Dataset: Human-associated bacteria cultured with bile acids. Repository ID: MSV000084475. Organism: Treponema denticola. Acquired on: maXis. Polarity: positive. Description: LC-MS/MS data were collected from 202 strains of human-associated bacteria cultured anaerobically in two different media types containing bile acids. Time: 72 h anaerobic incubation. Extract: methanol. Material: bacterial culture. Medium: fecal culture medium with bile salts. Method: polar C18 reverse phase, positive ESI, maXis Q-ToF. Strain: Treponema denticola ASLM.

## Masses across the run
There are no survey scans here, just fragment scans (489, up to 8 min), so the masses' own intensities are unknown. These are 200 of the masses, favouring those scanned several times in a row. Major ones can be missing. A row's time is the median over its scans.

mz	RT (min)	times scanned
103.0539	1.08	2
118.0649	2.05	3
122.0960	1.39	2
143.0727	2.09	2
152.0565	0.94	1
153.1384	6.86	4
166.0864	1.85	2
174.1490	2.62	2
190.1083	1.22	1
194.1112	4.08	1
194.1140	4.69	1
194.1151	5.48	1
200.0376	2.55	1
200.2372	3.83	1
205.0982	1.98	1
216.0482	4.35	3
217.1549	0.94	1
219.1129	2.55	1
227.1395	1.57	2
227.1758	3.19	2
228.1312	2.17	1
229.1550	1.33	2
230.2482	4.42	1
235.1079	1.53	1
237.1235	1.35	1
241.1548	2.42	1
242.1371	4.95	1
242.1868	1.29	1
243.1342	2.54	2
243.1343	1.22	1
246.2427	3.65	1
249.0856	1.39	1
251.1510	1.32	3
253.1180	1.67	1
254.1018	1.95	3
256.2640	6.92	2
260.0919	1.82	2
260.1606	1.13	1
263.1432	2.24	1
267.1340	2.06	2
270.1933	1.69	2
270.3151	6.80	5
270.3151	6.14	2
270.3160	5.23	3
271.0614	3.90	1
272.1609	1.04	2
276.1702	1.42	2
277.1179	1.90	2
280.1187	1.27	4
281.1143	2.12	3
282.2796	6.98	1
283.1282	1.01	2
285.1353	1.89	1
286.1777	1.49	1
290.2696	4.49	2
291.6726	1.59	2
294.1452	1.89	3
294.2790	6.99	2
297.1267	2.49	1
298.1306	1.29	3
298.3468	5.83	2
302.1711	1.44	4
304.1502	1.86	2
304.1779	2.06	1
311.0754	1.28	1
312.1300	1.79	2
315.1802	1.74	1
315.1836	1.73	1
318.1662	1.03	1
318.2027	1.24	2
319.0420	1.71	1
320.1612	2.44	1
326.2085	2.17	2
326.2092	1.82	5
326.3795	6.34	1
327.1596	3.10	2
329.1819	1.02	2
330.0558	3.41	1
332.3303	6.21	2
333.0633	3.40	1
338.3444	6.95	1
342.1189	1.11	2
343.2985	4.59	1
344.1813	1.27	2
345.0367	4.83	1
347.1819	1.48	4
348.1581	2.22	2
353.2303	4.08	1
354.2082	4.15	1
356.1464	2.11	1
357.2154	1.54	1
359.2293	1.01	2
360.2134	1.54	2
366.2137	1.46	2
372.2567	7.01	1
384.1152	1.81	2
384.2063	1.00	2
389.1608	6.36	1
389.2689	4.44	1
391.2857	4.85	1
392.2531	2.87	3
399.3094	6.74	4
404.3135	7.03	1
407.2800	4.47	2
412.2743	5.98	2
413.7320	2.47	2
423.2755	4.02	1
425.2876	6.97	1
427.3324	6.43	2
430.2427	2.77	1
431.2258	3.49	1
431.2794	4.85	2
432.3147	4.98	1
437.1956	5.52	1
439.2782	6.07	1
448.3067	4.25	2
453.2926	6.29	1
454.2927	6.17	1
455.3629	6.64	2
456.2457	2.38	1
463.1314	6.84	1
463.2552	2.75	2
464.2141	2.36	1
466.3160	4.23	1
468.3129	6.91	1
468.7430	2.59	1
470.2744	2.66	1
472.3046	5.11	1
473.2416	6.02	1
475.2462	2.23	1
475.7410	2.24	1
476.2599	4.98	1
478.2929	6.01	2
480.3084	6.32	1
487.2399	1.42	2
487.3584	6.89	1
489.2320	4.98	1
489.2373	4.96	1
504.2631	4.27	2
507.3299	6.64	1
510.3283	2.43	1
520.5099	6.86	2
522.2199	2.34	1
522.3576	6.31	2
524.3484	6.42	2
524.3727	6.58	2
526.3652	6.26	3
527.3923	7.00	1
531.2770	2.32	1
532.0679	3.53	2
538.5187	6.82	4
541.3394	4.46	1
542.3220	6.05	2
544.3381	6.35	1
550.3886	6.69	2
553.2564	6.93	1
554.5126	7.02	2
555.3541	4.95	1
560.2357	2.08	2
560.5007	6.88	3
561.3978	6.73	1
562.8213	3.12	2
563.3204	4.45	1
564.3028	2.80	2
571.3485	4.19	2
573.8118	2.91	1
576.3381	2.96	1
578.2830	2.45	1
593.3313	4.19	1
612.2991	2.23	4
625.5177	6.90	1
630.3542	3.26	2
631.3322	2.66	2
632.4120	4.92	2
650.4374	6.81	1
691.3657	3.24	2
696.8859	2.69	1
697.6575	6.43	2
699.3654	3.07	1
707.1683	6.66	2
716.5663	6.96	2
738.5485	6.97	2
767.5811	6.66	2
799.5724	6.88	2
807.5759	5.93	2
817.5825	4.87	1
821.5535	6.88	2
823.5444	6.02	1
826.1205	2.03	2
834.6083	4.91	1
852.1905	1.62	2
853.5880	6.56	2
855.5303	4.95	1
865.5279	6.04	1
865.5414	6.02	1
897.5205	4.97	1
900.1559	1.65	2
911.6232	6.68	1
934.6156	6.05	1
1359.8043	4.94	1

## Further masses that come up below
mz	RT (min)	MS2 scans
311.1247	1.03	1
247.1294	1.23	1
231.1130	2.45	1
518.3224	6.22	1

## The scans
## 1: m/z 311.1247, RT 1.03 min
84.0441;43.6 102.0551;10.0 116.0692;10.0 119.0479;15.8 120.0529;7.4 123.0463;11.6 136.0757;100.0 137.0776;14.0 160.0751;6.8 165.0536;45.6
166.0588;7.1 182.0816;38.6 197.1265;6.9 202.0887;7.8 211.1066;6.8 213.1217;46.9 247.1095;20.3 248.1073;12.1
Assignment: [M+H]+ of C14H18N2O6; a weak lead is alpha-Glutamyl-Tyrosine, NC(CCC(=O)O)C(=O)NC(Cc1ccc(O)cc1)C(=O)O or something close to it.
Fragment ions: m/z 211.1066 C10H15N2O3+ | m/z 182.0816 C9H12NO3+ | m/z 165.0536 C9H9O3+ | m/z 160.0751 C10H10NO+ | m/z 136.0757 C8H10NO+ | m/z 102.0551 C4H8NO2+ | m/z 84.0441 C4H6NO+

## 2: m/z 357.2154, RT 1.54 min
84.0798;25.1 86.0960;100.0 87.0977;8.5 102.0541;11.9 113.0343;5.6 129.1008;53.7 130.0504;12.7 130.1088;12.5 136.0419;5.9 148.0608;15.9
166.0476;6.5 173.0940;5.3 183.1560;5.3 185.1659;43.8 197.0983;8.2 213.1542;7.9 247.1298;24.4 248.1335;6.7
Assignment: [M+H]+ of C16H28N4O5; a weak lead is Ile-Pro-Gln, CCC(C)C(N)C(=O)N1CCCC1C(=O)NC(CCC(N)=O)C(=O)O or something close to it. This scan alone may not settle the call.
Chance of each structure for C16H28N4O5 [M+H]+: Ile-Pro-Gln, CCC(C)C(N)C(=O)N1CCCC1C(=O)NC(CCC(N)=O)C(=O)O, p=0.31 | Leu-Pro-Gln, CC(C)CC(N)C(=O)N1CCCC1C(=O)NC(CCC(N)=O)C(=O)O, p=0.16 | other, p=0.53
Fragment ions: m/z 247.1298 C10H19N2O5+ | m/z 185.1659 C10H21N2O+ | m/z 148.0608 C5H10NO4+ | m/z 130.0504 C5H8NO3+ | m/z 113.0343 C4H5N2O2+ | m/z 102.0541 C4H8NO2+ | m/z 86.0960 C5H12N+

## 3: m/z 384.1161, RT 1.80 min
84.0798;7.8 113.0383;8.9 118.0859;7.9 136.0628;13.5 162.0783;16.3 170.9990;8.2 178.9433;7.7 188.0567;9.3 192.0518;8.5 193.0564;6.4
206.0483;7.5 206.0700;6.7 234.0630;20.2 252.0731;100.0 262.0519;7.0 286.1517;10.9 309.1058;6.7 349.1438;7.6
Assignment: Tentatively S-N6-succinyladenosine, O=C(O)CC(Nc1ncnc2c1ncn2C1OC(CO)C(O)C1O)C(=O)O (C14H17N5O8, [M+H]+).
Chance of each structure for C14H17N5O8 [M+H]+: S-N6-succinyladenosine, O=C(O)CC(Nc1ncnc2c1ncn2C1OC(CO)C(O)C1O)C(=O)O, p=0.63 | other, p=0.37
Fragment ions: m/z 252.0731 C9H10N5O4+ | m/z 234.0630 C9H8N5O3+ | m/z 206.0700 C13H8N3+ | m/z 193.0564 C4H9N4O5+ | m/z 192.0518 C7H6N5O2+ | m/z 188.0567 C8H6N5O+ | m/z 162.0783 C7H8N5+ | m/z 136.0628 C7H8N2O+• | m/z 118.0859 C5H12NO2+ | m/z 113.0383 C9H5+ | m/z 84.0798 C5H10N+

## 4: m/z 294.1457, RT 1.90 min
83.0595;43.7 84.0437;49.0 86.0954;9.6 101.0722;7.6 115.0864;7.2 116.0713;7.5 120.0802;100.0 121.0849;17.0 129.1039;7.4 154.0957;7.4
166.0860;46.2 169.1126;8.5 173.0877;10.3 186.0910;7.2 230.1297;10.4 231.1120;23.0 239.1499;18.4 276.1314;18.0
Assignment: Likely Gln-Phe, NC(=O)CCC(N)C(=O)NC(Cc1ccccc1)C(=O)O or a close isomer (C14H19N3O4, [M+H]+). Likely class: Carboxylic acids and derivatives.
Fragment ions: m/z 231.1120 C13H15N2O2+ (loss of CH5NO2) | m/z 230.1297 C13H16N3O+ (loss of CH2O2 + H2O) | m/z 186.0910 C12H12NO+ | m/z 166.0860 C9H12NO2+ | m/z 120.0802 C8H10N+ | m/z 116.0713 C5H10NO2+ | m/z 115.0864 C5H11N2O+ | m/z 84.0437 C4H6NO+ | m/z 83.0595 C4H7N2+

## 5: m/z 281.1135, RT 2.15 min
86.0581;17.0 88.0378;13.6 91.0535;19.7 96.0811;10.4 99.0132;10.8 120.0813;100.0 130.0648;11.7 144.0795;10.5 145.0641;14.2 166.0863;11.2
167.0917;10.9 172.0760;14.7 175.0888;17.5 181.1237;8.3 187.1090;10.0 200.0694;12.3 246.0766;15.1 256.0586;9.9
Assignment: [M+H]+ of C13H16N2O5; a weak lead is Asp-Phe, NC(CC(=O)O)C(=O)NC(Cc1ccccc1)C(=O)O or something close to it. Likely class: Carboxylic acids and derivatives.
Fragment ions: m/z 246.0766 C13H12NO4+ (loss of H2O + NH3) | m/z 200.0694 C12H10NO2+ | m/z 172.0760 C11H10NO+ | m/z 166.0863 C9H12NO2+ | m/z 145.0641 C10H9O+ | m/z 130.0648 C9H8N+ | m/z 120.0813 C8H10N+ | m/z 96.0811 C6H10N+ | m/z 91.0535 C7H7+

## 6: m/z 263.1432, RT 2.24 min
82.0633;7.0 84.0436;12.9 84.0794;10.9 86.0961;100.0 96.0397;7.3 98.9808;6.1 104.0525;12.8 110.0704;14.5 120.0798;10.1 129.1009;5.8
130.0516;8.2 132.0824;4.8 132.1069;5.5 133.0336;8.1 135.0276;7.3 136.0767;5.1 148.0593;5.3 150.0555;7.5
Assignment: [M+H]+ of C11H22N2O3S; a weak lead is Leu-met, CSCCC(NC(=O)C(N)CC(C)C)C(=O)O or something close to it. Likely class: Carboxylic acids and derivatives.
Fragment ions: m/z 136.0767 C8H10NO+ | m/z 104.0525 C4H10NS+ | m/z 86.0961 C5H12N+ | m/z 84.0436 C4H6NO+

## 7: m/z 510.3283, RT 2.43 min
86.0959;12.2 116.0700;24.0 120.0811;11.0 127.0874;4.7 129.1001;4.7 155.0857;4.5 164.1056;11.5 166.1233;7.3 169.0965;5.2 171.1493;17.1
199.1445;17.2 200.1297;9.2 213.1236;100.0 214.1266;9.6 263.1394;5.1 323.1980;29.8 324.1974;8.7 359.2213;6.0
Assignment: [M+H]+ of C25H43N5O6; a weak lead is CC(C)C(N)C(=O)NC(C(=O)NC(C(=O)N1CCCC1C(=O)N1CCCC1C(=O)O)C(C)C)C(C)C or something close to it. Likely class: Polypeptides. This scan alone may not settle the call.
Fragment ions: m/z 359.2213 C22H31O4+ | m/z 323.1980 C17H27N2O4+ | m/z 263.1394 C14H19N2O3+ | m/z 213.1236 C10H17N2O3+ | m/z 199.1445 C10H19N2O2+ | m/z 171.1493 C9H19N2O+ | m/z 169.0965 C8H13N2O2+ | m/z 166.1233 C10H16NO+ | m/z 164.1056 C8H12N4+• | m/z 155.0857 C12H11+ | m/z 127.0874 C6H11N2O+ | m/z 120.0811 C8H10N+ | m/z 116.0700 C5H10NO2+ | m/z 86.0959 C5H12N+

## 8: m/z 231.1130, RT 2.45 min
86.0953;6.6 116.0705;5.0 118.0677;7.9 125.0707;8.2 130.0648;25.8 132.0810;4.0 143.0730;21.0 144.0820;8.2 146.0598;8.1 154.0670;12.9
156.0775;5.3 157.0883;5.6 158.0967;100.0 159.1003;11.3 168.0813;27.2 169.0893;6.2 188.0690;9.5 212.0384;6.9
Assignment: C13H14N2O2, [M+H]+: Tetrahydroharman-3-carboxylic acid or an isomer (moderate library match). CC1NC(C(=O)O)Cc2c1[nH]c1ccccc21. (Alkaloids and derivatives > Harmala alkaloids).
Fragment ions: m/z 168.0813 C12H10N+ (loss of CH5NO2) | m/z 158.0967 C11H12N+ (loss of C2H3NO2) | m/z 146.0598 C9H8NO+ (loss of C4H7NO) | m/z 143.0730 C10H9N+• | m/z 130.0648 C9H8N+

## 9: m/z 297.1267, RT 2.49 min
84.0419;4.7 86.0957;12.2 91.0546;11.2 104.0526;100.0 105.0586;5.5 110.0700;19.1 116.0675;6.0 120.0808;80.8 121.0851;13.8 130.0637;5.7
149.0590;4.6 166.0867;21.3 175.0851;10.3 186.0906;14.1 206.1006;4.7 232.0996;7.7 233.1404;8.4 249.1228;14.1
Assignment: Likely H-Met-Phe-OH, CSCCC(N)C(=O)NC(Cc1ccccc1)C(=O)O or a close isomer (C14H20N2O3S, [M+H]+). Likely class: Carboxylic acids and derivatives.
Chance of each structure for C14H20N2O3S [M+H]+: H-Met-Phe-OH, CSCCC(N)C(=O)NC(Cc1ccccc1)C(=O)O, p=0.47 | other, p=0.53
Fragment ions: m/z 249.1228 C13H17N2O3+ (loss of CH4S) | m/z 232.0996 C10H18NO3S+ (loss of C4H3N) | m/z 206.1006 C12H16NS+ (loss of C2H5NO3) | m/z 186.0906 C12H12NO+ | m/z 166.0867 C9H12NO2+ | m/z 149.0590 C9H9O2+ | m/z 120.0808 C8H10N+ | m/z 104.0526 C4H10NS+ | m/z 91.0546 C7H7+ | m/z 86.0957 C5H12N+

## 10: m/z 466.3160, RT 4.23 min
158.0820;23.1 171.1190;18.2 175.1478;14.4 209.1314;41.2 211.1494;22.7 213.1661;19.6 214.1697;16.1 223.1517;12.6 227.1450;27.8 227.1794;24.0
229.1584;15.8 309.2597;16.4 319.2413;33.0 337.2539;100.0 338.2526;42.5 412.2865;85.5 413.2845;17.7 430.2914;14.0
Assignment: Formula C26H43NO6, ion [M+H]+. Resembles glycocholic acid (CC(CCC(O)=NCC(=O)O)C1CCC2C3C(O)CC4CC(O)CCC4(C)C3CC(O)C12C) but not peak for peak; possibly an isomer. Ambiguous: glycohyocholic acid (CC(CCC(=O)NCC(=O)O)C1CCC2C3C(O)C(O)C4CC(O)CCC4(C)C3CCC12C) fits too. Class: Lipids and lipid-like molecules / Steroids and steroid derivatives.
Fragment ions: m/z 412.2865 C26H38NO3+ (loss of 3 H2O) | m/z 338.2526 C16H36NO6+ | m/z 337.2539 C24H33O+ | m/z 319.2413 C24H31+ | m/z 229.1584 C16H21O+ | m/z 227.1794 C17H23+ | m/z 211.1494 C16H19+ | m/z 209.1314 C16H17+ | m/z 175.1478 C13H19+ | m/z 158.0820 C7H12NO3+

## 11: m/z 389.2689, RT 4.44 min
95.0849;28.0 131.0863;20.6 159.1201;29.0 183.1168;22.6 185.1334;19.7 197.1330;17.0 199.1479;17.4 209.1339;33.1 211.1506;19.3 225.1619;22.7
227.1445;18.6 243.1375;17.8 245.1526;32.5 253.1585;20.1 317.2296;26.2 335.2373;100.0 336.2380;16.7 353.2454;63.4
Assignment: [M+H-H2O]+ of C24H38O5, probably 7-Ketodeoxycholic acid, CC(CCC(=O)O)C1CCC2C3C(=O)CC4CC(O)CCC4(C)C3CC(O)C12C.
Chance of each structure: 7-Ketodeoxycholic acid, CC(CCC(=O)O)C1CCC2C3C(=O)CC4CC(O)CCC4(C)C3CC(O)C12C as [M+H-H2O]+, p=0.71 | 9(11),(5beta)-Cholenic acid-3alpha-ol-12-one, CC(CCC(=O)O)C1CCC2C3CCC4CC(O)CCC4(C)C3=CC(=O)C12C as [M+H]+, p=0.04 | other, p=0.25
Fragment ions: m/z 353.2454 C24H33O2+ (loss of 2 H2O) | m/z 335.2373 C24H31O+ (loss of 3 H2O) | m/z 245.1526 C16H21O2+ | m/z 243.1375 C16H19O2+ | m/z 199.1479 C15H19+ | m/z 197.1330 C15H17+ | m/z 185.1334 C14H17+ | m/z 183.1168 C14H15+ | m/z 131.0863 C10H11+ | m/z 95.0849 C7H11+

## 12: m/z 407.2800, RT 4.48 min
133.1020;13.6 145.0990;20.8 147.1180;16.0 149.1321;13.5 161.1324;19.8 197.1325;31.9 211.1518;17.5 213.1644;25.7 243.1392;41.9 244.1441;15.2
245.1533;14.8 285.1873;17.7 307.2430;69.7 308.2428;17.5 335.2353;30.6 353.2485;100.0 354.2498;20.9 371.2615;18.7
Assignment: [M+H]+ of C24H38O5. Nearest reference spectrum 3-alpha-7-beta-12-keto, CC(CCC(=O)O)C1CCC2C3C(O)CC4CC(O)CCC4(C)C3CC(=O)C12C; the fit is partial, so an isomer is as likely. Compound class: Lipids and lipid-like molecules > Steroids and steroid derivatives.
Fragment ions: m/z 353.2485 C24H33O2+ (loss of 3 H2O) | m/z 307.2430 C23H31+ | m/z 245.1533 C16H21O2+ | m/z 213.1644 C16H21+ | m/z 197.1325 C15H17+ | m/z 161.1324 C12H17+ | m/z 133.1020 C10H13+

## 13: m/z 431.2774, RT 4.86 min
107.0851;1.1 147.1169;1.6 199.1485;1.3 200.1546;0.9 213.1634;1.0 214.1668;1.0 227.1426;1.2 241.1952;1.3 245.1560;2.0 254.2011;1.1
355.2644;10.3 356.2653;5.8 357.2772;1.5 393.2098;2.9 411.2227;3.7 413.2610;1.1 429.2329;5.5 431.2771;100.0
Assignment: cholic acid, CC(CCC(=O)O)C1CCC2C3C(O)CC4CC(O)CCC4(C)C3CC(O)C12C or a close isomer (C24H40O5, [M+Na]+).

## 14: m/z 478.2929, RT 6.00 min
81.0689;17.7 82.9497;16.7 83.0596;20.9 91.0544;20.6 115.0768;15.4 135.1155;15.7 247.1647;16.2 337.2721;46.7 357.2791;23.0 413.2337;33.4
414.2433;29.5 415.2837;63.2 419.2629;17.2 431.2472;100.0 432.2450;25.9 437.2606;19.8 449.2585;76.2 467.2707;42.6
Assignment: Lipid: LPE 18:2 (C23H44NO7P, [M+H]+).
Fragment ions: m/z 413.2337 C21H36NO5P+• | m/z 337.2721 C21H37O3+ | m/z 91.0544 C7H7+ | m/z 81.0689 C6H9+

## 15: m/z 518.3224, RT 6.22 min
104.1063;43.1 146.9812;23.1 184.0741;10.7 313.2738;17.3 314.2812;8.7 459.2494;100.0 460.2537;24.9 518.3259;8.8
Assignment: Tentative: LPC 16:0 (C24H50NO7P, [M+Na]+). Belongs to lysophosphatidylcholine.
Fragment ions: m/z 518.3259 C24H50NNaO7P+ precursor | m/z 459.2494 C21H41NaO7P+ (loss of C3H9N) | m/z 313.2738 C19H37O3+ | m/z 146.9812 C2H5NaO4P+ | m/z 104.1063 C5H14NO+

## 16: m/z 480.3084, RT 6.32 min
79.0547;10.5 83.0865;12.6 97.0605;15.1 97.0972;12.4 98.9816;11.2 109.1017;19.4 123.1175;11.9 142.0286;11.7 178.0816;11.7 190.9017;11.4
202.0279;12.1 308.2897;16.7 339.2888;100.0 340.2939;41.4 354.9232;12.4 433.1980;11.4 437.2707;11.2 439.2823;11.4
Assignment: [M+H]+ of LPE 18:1, C23H46NO7P (rule-based lipid annotation).
Fragment ions: m/z 439.2823 C21H44O7P+ (loss of C2H3N) | m/z 339.2888 C21H39O3+ | m/z 123.1175 C9H15+ | m/z 109.1017 C8H13+ | m/z 83.0865 C6H11+ | m/z 79.0547 C6H7+

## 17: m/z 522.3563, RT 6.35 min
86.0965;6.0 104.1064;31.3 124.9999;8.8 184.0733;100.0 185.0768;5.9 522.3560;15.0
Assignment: LPC 18:1, C26H52NO7P, [M+H]+; lysophosphatidylcholine by its class-specific fragments.
Fragment ions: m/z 522.3560 C26H53NO7P+ precursor | m/z 184.0733 C5H15NO4P+ | m/z 124.9999 C2H6O4P+ | m/z 104.1064 C5H14NO+ | m/z 86.0965 C5H12N+

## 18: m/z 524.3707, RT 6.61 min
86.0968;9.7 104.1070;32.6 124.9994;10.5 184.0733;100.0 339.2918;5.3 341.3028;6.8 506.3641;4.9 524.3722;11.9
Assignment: LPC 18:0, C26H54NO7P, [M+H]+; lysophosphatidylcholine by its class-specific fragments.
Fragment ions: m/z 524.3722 C26H55NO7P+ precursor | m/z 184.0733 C5H15NO4P+ | m/z 124.9994 C2H6O4P+ | m/z 104.1070 C5H14NO+ | m/z 86.0968 C5H12N+

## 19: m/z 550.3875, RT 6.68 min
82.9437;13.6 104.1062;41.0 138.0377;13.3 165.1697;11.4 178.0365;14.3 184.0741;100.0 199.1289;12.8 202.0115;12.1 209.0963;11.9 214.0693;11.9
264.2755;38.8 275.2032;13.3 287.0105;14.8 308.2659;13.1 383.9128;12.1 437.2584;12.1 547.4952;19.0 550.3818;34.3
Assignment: lysophosphatidylcholine; LPC 20:1; C28H56NO7P; [M+H]+.
Fragment ions: m/z 550.3818 C28H57NO7P+ precursor | m/z 209.0963 C15H13O+ | m/z 202.0115 C3H9NO7P+ | m/z 184.0741 C5H15NO4P+ | m/z 104.1062 C5H14NO+

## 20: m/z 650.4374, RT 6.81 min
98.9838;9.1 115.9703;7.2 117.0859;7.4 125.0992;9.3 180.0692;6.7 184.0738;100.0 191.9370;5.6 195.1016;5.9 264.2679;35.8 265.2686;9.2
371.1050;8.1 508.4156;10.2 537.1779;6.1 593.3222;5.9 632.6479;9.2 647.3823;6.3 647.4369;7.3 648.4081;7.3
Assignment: Likely the lipid PC 25:1;O (C33H64NO9P, [M+H]+).
Fragment ions: m/z 508.4156 C27H59NO5P+ | m/z 264.2679 C18H34N+ | m/z 195.1016 C11H15O3+ | m/z 184.0738 C5H15NO4P+ | m/z 98.9838 H4O4P+

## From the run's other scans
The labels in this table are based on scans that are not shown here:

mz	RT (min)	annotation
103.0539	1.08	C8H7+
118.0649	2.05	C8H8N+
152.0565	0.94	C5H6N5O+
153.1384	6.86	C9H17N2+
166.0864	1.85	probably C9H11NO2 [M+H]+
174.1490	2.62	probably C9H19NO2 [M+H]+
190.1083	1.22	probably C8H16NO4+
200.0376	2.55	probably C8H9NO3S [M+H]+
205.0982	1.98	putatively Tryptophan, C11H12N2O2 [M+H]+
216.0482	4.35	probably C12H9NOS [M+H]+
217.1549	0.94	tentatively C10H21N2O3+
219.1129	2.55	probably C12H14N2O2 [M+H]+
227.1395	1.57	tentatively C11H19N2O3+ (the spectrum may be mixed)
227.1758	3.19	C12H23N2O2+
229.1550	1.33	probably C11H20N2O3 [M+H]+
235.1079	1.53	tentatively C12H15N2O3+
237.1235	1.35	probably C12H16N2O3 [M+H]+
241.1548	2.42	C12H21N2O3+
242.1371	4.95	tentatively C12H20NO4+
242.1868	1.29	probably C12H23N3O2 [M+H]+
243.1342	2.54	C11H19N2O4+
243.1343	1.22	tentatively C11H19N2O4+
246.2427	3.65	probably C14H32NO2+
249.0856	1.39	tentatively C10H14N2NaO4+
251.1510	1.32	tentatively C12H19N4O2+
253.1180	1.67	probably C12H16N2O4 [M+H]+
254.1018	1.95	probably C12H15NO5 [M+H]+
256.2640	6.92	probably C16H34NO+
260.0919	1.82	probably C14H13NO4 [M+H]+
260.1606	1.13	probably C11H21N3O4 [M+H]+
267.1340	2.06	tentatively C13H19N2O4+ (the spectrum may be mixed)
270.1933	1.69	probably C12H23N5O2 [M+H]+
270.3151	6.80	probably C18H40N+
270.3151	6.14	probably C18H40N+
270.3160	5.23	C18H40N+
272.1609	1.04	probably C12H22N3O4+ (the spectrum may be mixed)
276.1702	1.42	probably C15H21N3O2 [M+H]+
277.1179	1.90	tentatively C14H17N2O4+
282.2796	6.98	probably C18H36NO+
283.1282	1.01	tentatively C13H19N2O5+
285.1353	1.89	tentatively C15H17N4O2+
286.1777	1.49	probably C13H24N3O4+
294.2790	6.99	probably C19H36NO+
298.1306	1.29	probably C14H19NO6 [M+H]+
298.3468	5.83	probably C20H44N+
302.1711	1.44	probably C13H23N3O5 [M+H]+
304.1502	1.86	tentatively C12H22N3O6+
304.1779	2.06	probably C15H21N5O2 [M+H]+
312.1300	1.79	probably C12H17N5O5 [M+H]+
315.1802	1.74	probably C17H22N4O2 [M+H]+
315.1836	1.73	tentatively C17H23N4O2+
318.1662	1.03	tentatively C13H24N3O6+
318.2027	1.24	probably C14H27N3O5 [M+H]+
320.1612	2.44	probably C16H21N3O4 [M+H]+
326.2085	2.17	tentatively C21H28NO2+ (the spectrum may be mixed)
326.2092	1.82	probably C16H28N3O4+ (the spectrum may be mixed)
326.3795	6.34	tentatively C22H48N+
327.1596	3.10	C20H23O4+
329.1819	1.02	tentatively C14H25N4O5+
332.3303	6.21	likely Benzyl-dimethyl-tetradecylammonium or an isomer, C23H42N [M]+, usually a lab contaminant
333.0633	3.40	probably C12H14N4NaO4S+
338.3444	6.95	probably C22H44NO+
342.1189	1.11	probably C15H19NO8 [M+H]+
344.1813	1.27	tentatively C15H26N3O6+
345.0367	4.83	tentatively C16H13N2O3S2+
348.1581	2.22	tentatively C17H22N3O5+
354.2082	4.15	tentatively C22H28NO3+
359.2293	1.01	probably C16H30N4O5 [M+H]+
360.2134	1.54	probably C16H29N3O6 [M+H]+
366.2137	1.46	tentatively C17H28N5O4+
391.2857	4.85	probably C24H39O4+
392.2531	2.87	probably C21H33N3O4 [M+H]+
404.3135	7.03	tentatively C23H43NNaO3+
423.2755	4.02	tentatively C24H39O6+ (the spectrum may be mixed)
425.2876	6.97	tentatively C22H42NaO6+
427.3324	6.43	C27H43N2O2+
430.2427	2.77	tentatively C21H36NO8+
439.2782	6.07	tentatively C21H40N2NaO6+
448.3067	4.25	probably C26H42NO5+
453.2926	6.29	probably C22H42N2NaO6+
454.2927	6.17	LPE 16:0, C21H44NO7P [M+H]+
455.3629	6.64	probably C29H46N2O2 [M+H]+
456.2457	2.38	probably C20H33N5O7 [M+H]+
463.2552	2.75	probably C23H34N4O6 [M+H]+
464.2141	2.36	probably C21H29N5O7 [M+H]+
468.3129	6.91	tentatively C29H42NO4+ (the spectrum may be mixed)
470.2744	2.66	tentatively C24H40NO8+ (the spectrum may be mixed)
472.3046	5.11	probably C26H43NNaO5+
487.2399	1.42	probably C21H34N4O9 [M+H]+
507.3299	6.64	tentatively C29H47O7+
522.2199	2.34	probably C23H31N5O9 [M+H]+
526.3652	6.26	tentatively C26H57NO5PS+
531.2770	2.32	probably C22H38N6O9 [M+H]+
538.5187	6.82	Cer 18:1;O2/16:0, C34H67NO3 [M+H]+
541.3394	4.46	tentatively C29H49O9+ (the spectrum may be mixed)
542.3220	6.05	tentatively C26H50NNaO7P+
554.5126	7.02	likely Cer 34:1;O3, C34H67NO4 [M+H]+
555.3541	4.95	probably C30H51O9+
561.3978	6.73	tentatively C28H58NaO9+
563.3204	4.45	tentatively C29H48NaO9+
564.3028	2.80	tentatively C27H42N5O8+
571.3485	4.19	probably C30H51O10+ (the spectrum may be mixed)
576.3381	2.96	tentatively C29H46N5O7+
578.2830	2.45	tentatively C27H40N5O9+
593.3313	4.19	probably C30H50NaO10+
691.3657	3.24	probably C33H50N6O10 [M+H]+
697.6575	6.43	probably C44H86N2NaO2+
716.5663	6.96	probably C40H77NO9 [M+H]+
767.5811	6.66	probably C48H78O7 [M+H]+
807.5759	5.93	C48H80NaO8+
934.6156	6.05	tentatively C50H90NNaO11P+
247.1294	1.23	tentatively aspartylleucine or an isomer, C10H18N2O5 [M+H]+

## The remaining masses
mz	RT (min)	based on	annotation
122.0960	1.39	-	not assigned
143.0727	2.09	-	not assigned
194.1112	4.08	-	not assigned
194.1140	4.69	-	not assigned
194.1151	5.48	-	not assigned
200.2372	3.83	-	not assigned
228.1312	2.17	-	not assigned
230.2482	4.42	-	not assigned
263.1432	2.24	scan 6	tentatively Leu-met or an isomer, C11H22N2O3S [M+H]+
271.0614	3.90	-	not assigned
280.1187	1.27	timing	probably [M+H-H2O]+ of the molecule that gives 298.1306 (C14H19NO6)
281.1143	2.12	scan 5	tentatively Asp-Phe or an isomer, C13H16N2O5 [M+H]+
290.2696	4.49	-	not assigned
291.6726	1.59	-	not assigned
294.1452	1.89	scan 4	likely Gln-Phe or an isomer, C14H19N3O4 [M+H]+
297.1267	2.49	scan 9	likely H-Met-Phe-OH or an isomer, C14H20N2O3S [M+H]+
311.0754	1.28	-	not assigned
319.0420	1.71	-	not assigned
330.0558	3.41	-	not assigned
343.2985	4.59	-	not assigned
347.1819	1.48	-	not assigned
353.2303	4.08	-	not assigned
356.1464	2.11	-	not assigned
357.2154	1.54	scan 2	tentatively Ile-Pro-Gln or an isomer, C16H28N4O5 [M+H]+
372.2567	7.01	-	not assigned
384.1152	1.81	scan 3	tentatively S-N6-succinyladenosine, C14H17N5O8 [M+H]+
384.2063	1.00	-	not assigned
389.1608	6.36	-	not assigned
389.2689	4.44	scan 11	likely 7-Ketodeoxycholic acid, C24H38O5 [M+H-H2O]+
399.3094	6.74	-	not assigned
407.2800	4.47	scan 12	tentatively 3-alpha-7-beta-12-keto or an isomer, C24H38O5 [M+H]+
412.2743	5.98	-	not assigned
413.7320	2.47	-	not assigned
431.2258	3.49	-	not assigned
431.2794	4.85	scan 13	likely cholic acid or an isomer, C24H40O5 [M+Na]+
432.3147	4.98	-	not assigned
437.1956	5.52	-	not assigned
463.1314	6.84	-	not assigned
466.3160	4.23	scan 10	tentatively glycocholic acid or an isomer, C26H43NO6 [M+H]+
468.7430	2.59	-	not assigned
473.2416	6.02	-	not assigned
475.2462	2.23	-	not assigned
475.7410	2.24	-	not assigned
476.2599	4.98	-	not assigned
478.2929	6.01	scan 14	LPE 18:2, C23H44NO7P [M+H]+
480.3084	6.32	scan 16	LPE 18:1, C23H46NO7P [M+H]+
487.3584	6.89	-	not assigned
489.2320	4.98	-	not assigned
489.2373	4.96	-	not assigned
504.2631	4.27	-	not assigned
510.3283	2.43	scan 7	tentatively CC(C)C(N)C(=O)NC(C(=O)NC(C(=O)N1CCCC1C(=O)N1CCCC1C(=O)O)C(C)C)C(C)C or an isomer, C25H43N5O6 [M+H]+
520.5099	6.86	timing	probably [M+H-H2O]+ of the molecule that gives 538.5187 (Cer 18:1;O2/16:0)
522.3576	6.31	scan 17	LPC 18:1, C26H52NO7P [M+H]+
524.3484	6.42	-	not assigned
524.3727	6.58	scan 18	LPC 18:0, C26H54NO7P [M+H]+
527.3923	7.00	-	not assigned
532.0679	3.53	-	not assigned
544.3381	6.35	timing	probably [M+Na]+ of the molecule that gives 522.3576 (LPC 18:1)
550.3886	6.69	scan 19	LPC 20:1, C28H56NO7P [M+H]+
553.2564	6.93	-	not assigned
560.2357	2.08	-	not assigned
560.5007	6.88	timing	probably [M+Na]+ of the molecule that gives 538.5187 (Cer 18:1;O2/16:0)
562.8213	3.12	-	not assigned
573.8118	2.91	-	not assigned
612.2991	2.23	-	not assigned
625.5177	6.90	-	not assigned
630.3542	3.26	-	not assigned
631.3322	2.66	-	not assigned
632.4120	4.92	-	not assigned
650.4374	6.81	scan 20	likely PC 25:1;O, C33H64NO9P [M+H]+
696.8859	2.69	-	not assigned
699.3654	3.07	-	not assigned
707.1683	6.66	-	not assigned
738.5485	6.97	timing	probably [M+Na]+ of the molecule that gives 716.5663 (C40H77NO9)
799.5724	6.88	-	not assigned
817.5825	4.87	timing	probably [2M+H]+ of the molecule that gives 431.2794 (likely cholic acid or an isomer)
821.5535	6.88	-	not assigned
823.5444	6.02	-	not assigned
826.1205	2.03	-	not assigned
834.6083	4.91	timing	probably [2M+NH4]+ of the molecule that gives 431.2794 (likely cholic acid or an isomer)
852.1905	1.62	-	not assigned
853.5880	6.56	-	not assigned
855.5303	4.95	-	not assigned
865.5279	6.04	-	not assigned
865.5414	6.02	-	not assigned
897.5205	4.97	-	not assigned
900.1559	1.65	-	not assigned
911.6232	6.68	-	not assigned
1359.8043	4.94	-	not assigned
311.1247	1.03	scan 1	tentatively alpha-Glutamyl-Tyrosine or an isomer, C14H18N2O6 [M+H]+
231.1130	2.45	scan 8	tentatively Tetrahydroharman-3-carboxylic acid or an isomer, C13H14N2O2 [M+H]+
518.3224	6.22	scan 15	tentatively LPC 16:0 or an isomer, C24H50NO7P [M+Na]+

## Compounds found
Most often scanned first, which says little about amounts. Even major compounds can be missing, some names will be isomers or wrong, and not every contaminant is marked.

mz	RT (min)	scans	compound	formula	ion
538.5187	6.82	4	Cer 18:1;O2/16:0	C34H67NO3	[M+H]+
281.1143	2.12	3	tentatively Asp-Phe or an isomer	C13H16N2O5	[M+H]+
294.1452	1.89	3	likely Gln-Phe or an isomer	C14H19N3O4	[M+H]+
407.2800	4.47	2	tentatively 3-alpha-7-beta-12-keto or an isomer	C24H38O5	[M+H]+
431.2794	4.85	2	likely cholic acid or an isomer	C24H40O5	[M+Na]+
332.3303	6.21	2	likely Benzyl-dimethyl-tetradecylammonium or an isomer, usually a lab contaminant	C23H42N	[M]+
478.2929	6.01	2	LPE 18:2	C23H44NO7P	[M+H]+
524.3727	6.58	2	LPC 18:0	C26H54NO7P	[M+H]+
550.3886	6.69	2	LPC 20:1	C28H56NO7P	[M+H]+
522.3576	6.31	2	LPC 18:1	C26H52NO7P	[M+H]+
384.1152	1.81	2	tentatively S-N6-succinyladenosine	C14H17N5O8	[M+H]+
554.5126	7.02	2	likely Cer 34:1;O3	C34H67NO4	[M+H]+
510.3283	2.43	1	tentatively CC(C)C(N)C(=O)NC(C(=O)NC(C(=O)N1CCCC1C(=O)N1CCCC1C(=O)O)C(C)C)C(C)C or an isomer	C25H43N5O6	[M+H]+
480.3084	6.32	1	LPE 18:1	C23H46NO7P	[M+H]+
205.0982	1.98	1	putatively Tryptophan	C11H12N2O2	[M+H]+
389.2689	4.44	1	likely 7-Ketodeoxycholic acid	C24H38O5	[M+H-H2O]+
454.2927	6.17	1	LPE 16:0	C21H44NO7P	[M+H]+
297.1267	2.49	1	likely H-Met-Phe-OH or an isomer	C14H20N2O3S	[M+H]+
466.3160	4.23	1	tentatively glycocholic acid or an isomer	C26H43NO6	[M+H]+
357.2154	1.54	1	tentatively Ile-Pro-Gln or an isomer	C16H28N4O5	[M+H]+
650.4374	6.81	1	likely PC 25:1;O	C33H64NO9P	[M+H]+
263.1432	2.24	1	tentatively Leu-met or an isomer	C11H22N2O3S	[M+H]+
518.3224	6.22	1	tentatively LPC 16:0 or an isomer	C24H50NO7P	[M+Na]+
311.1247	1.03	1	tentatively alpha-Glutamyl-Tyrosine or an isomer	C14H18N2O6	[M+H]+
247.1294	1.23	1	tentatively aspartylleucine or an isomer	C10H18N2O5	[M+H]+
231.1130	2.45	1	tentatively Tetrahydroharman-3-carboxylic acid or an isomer	C13H14N2O2	[M+H]+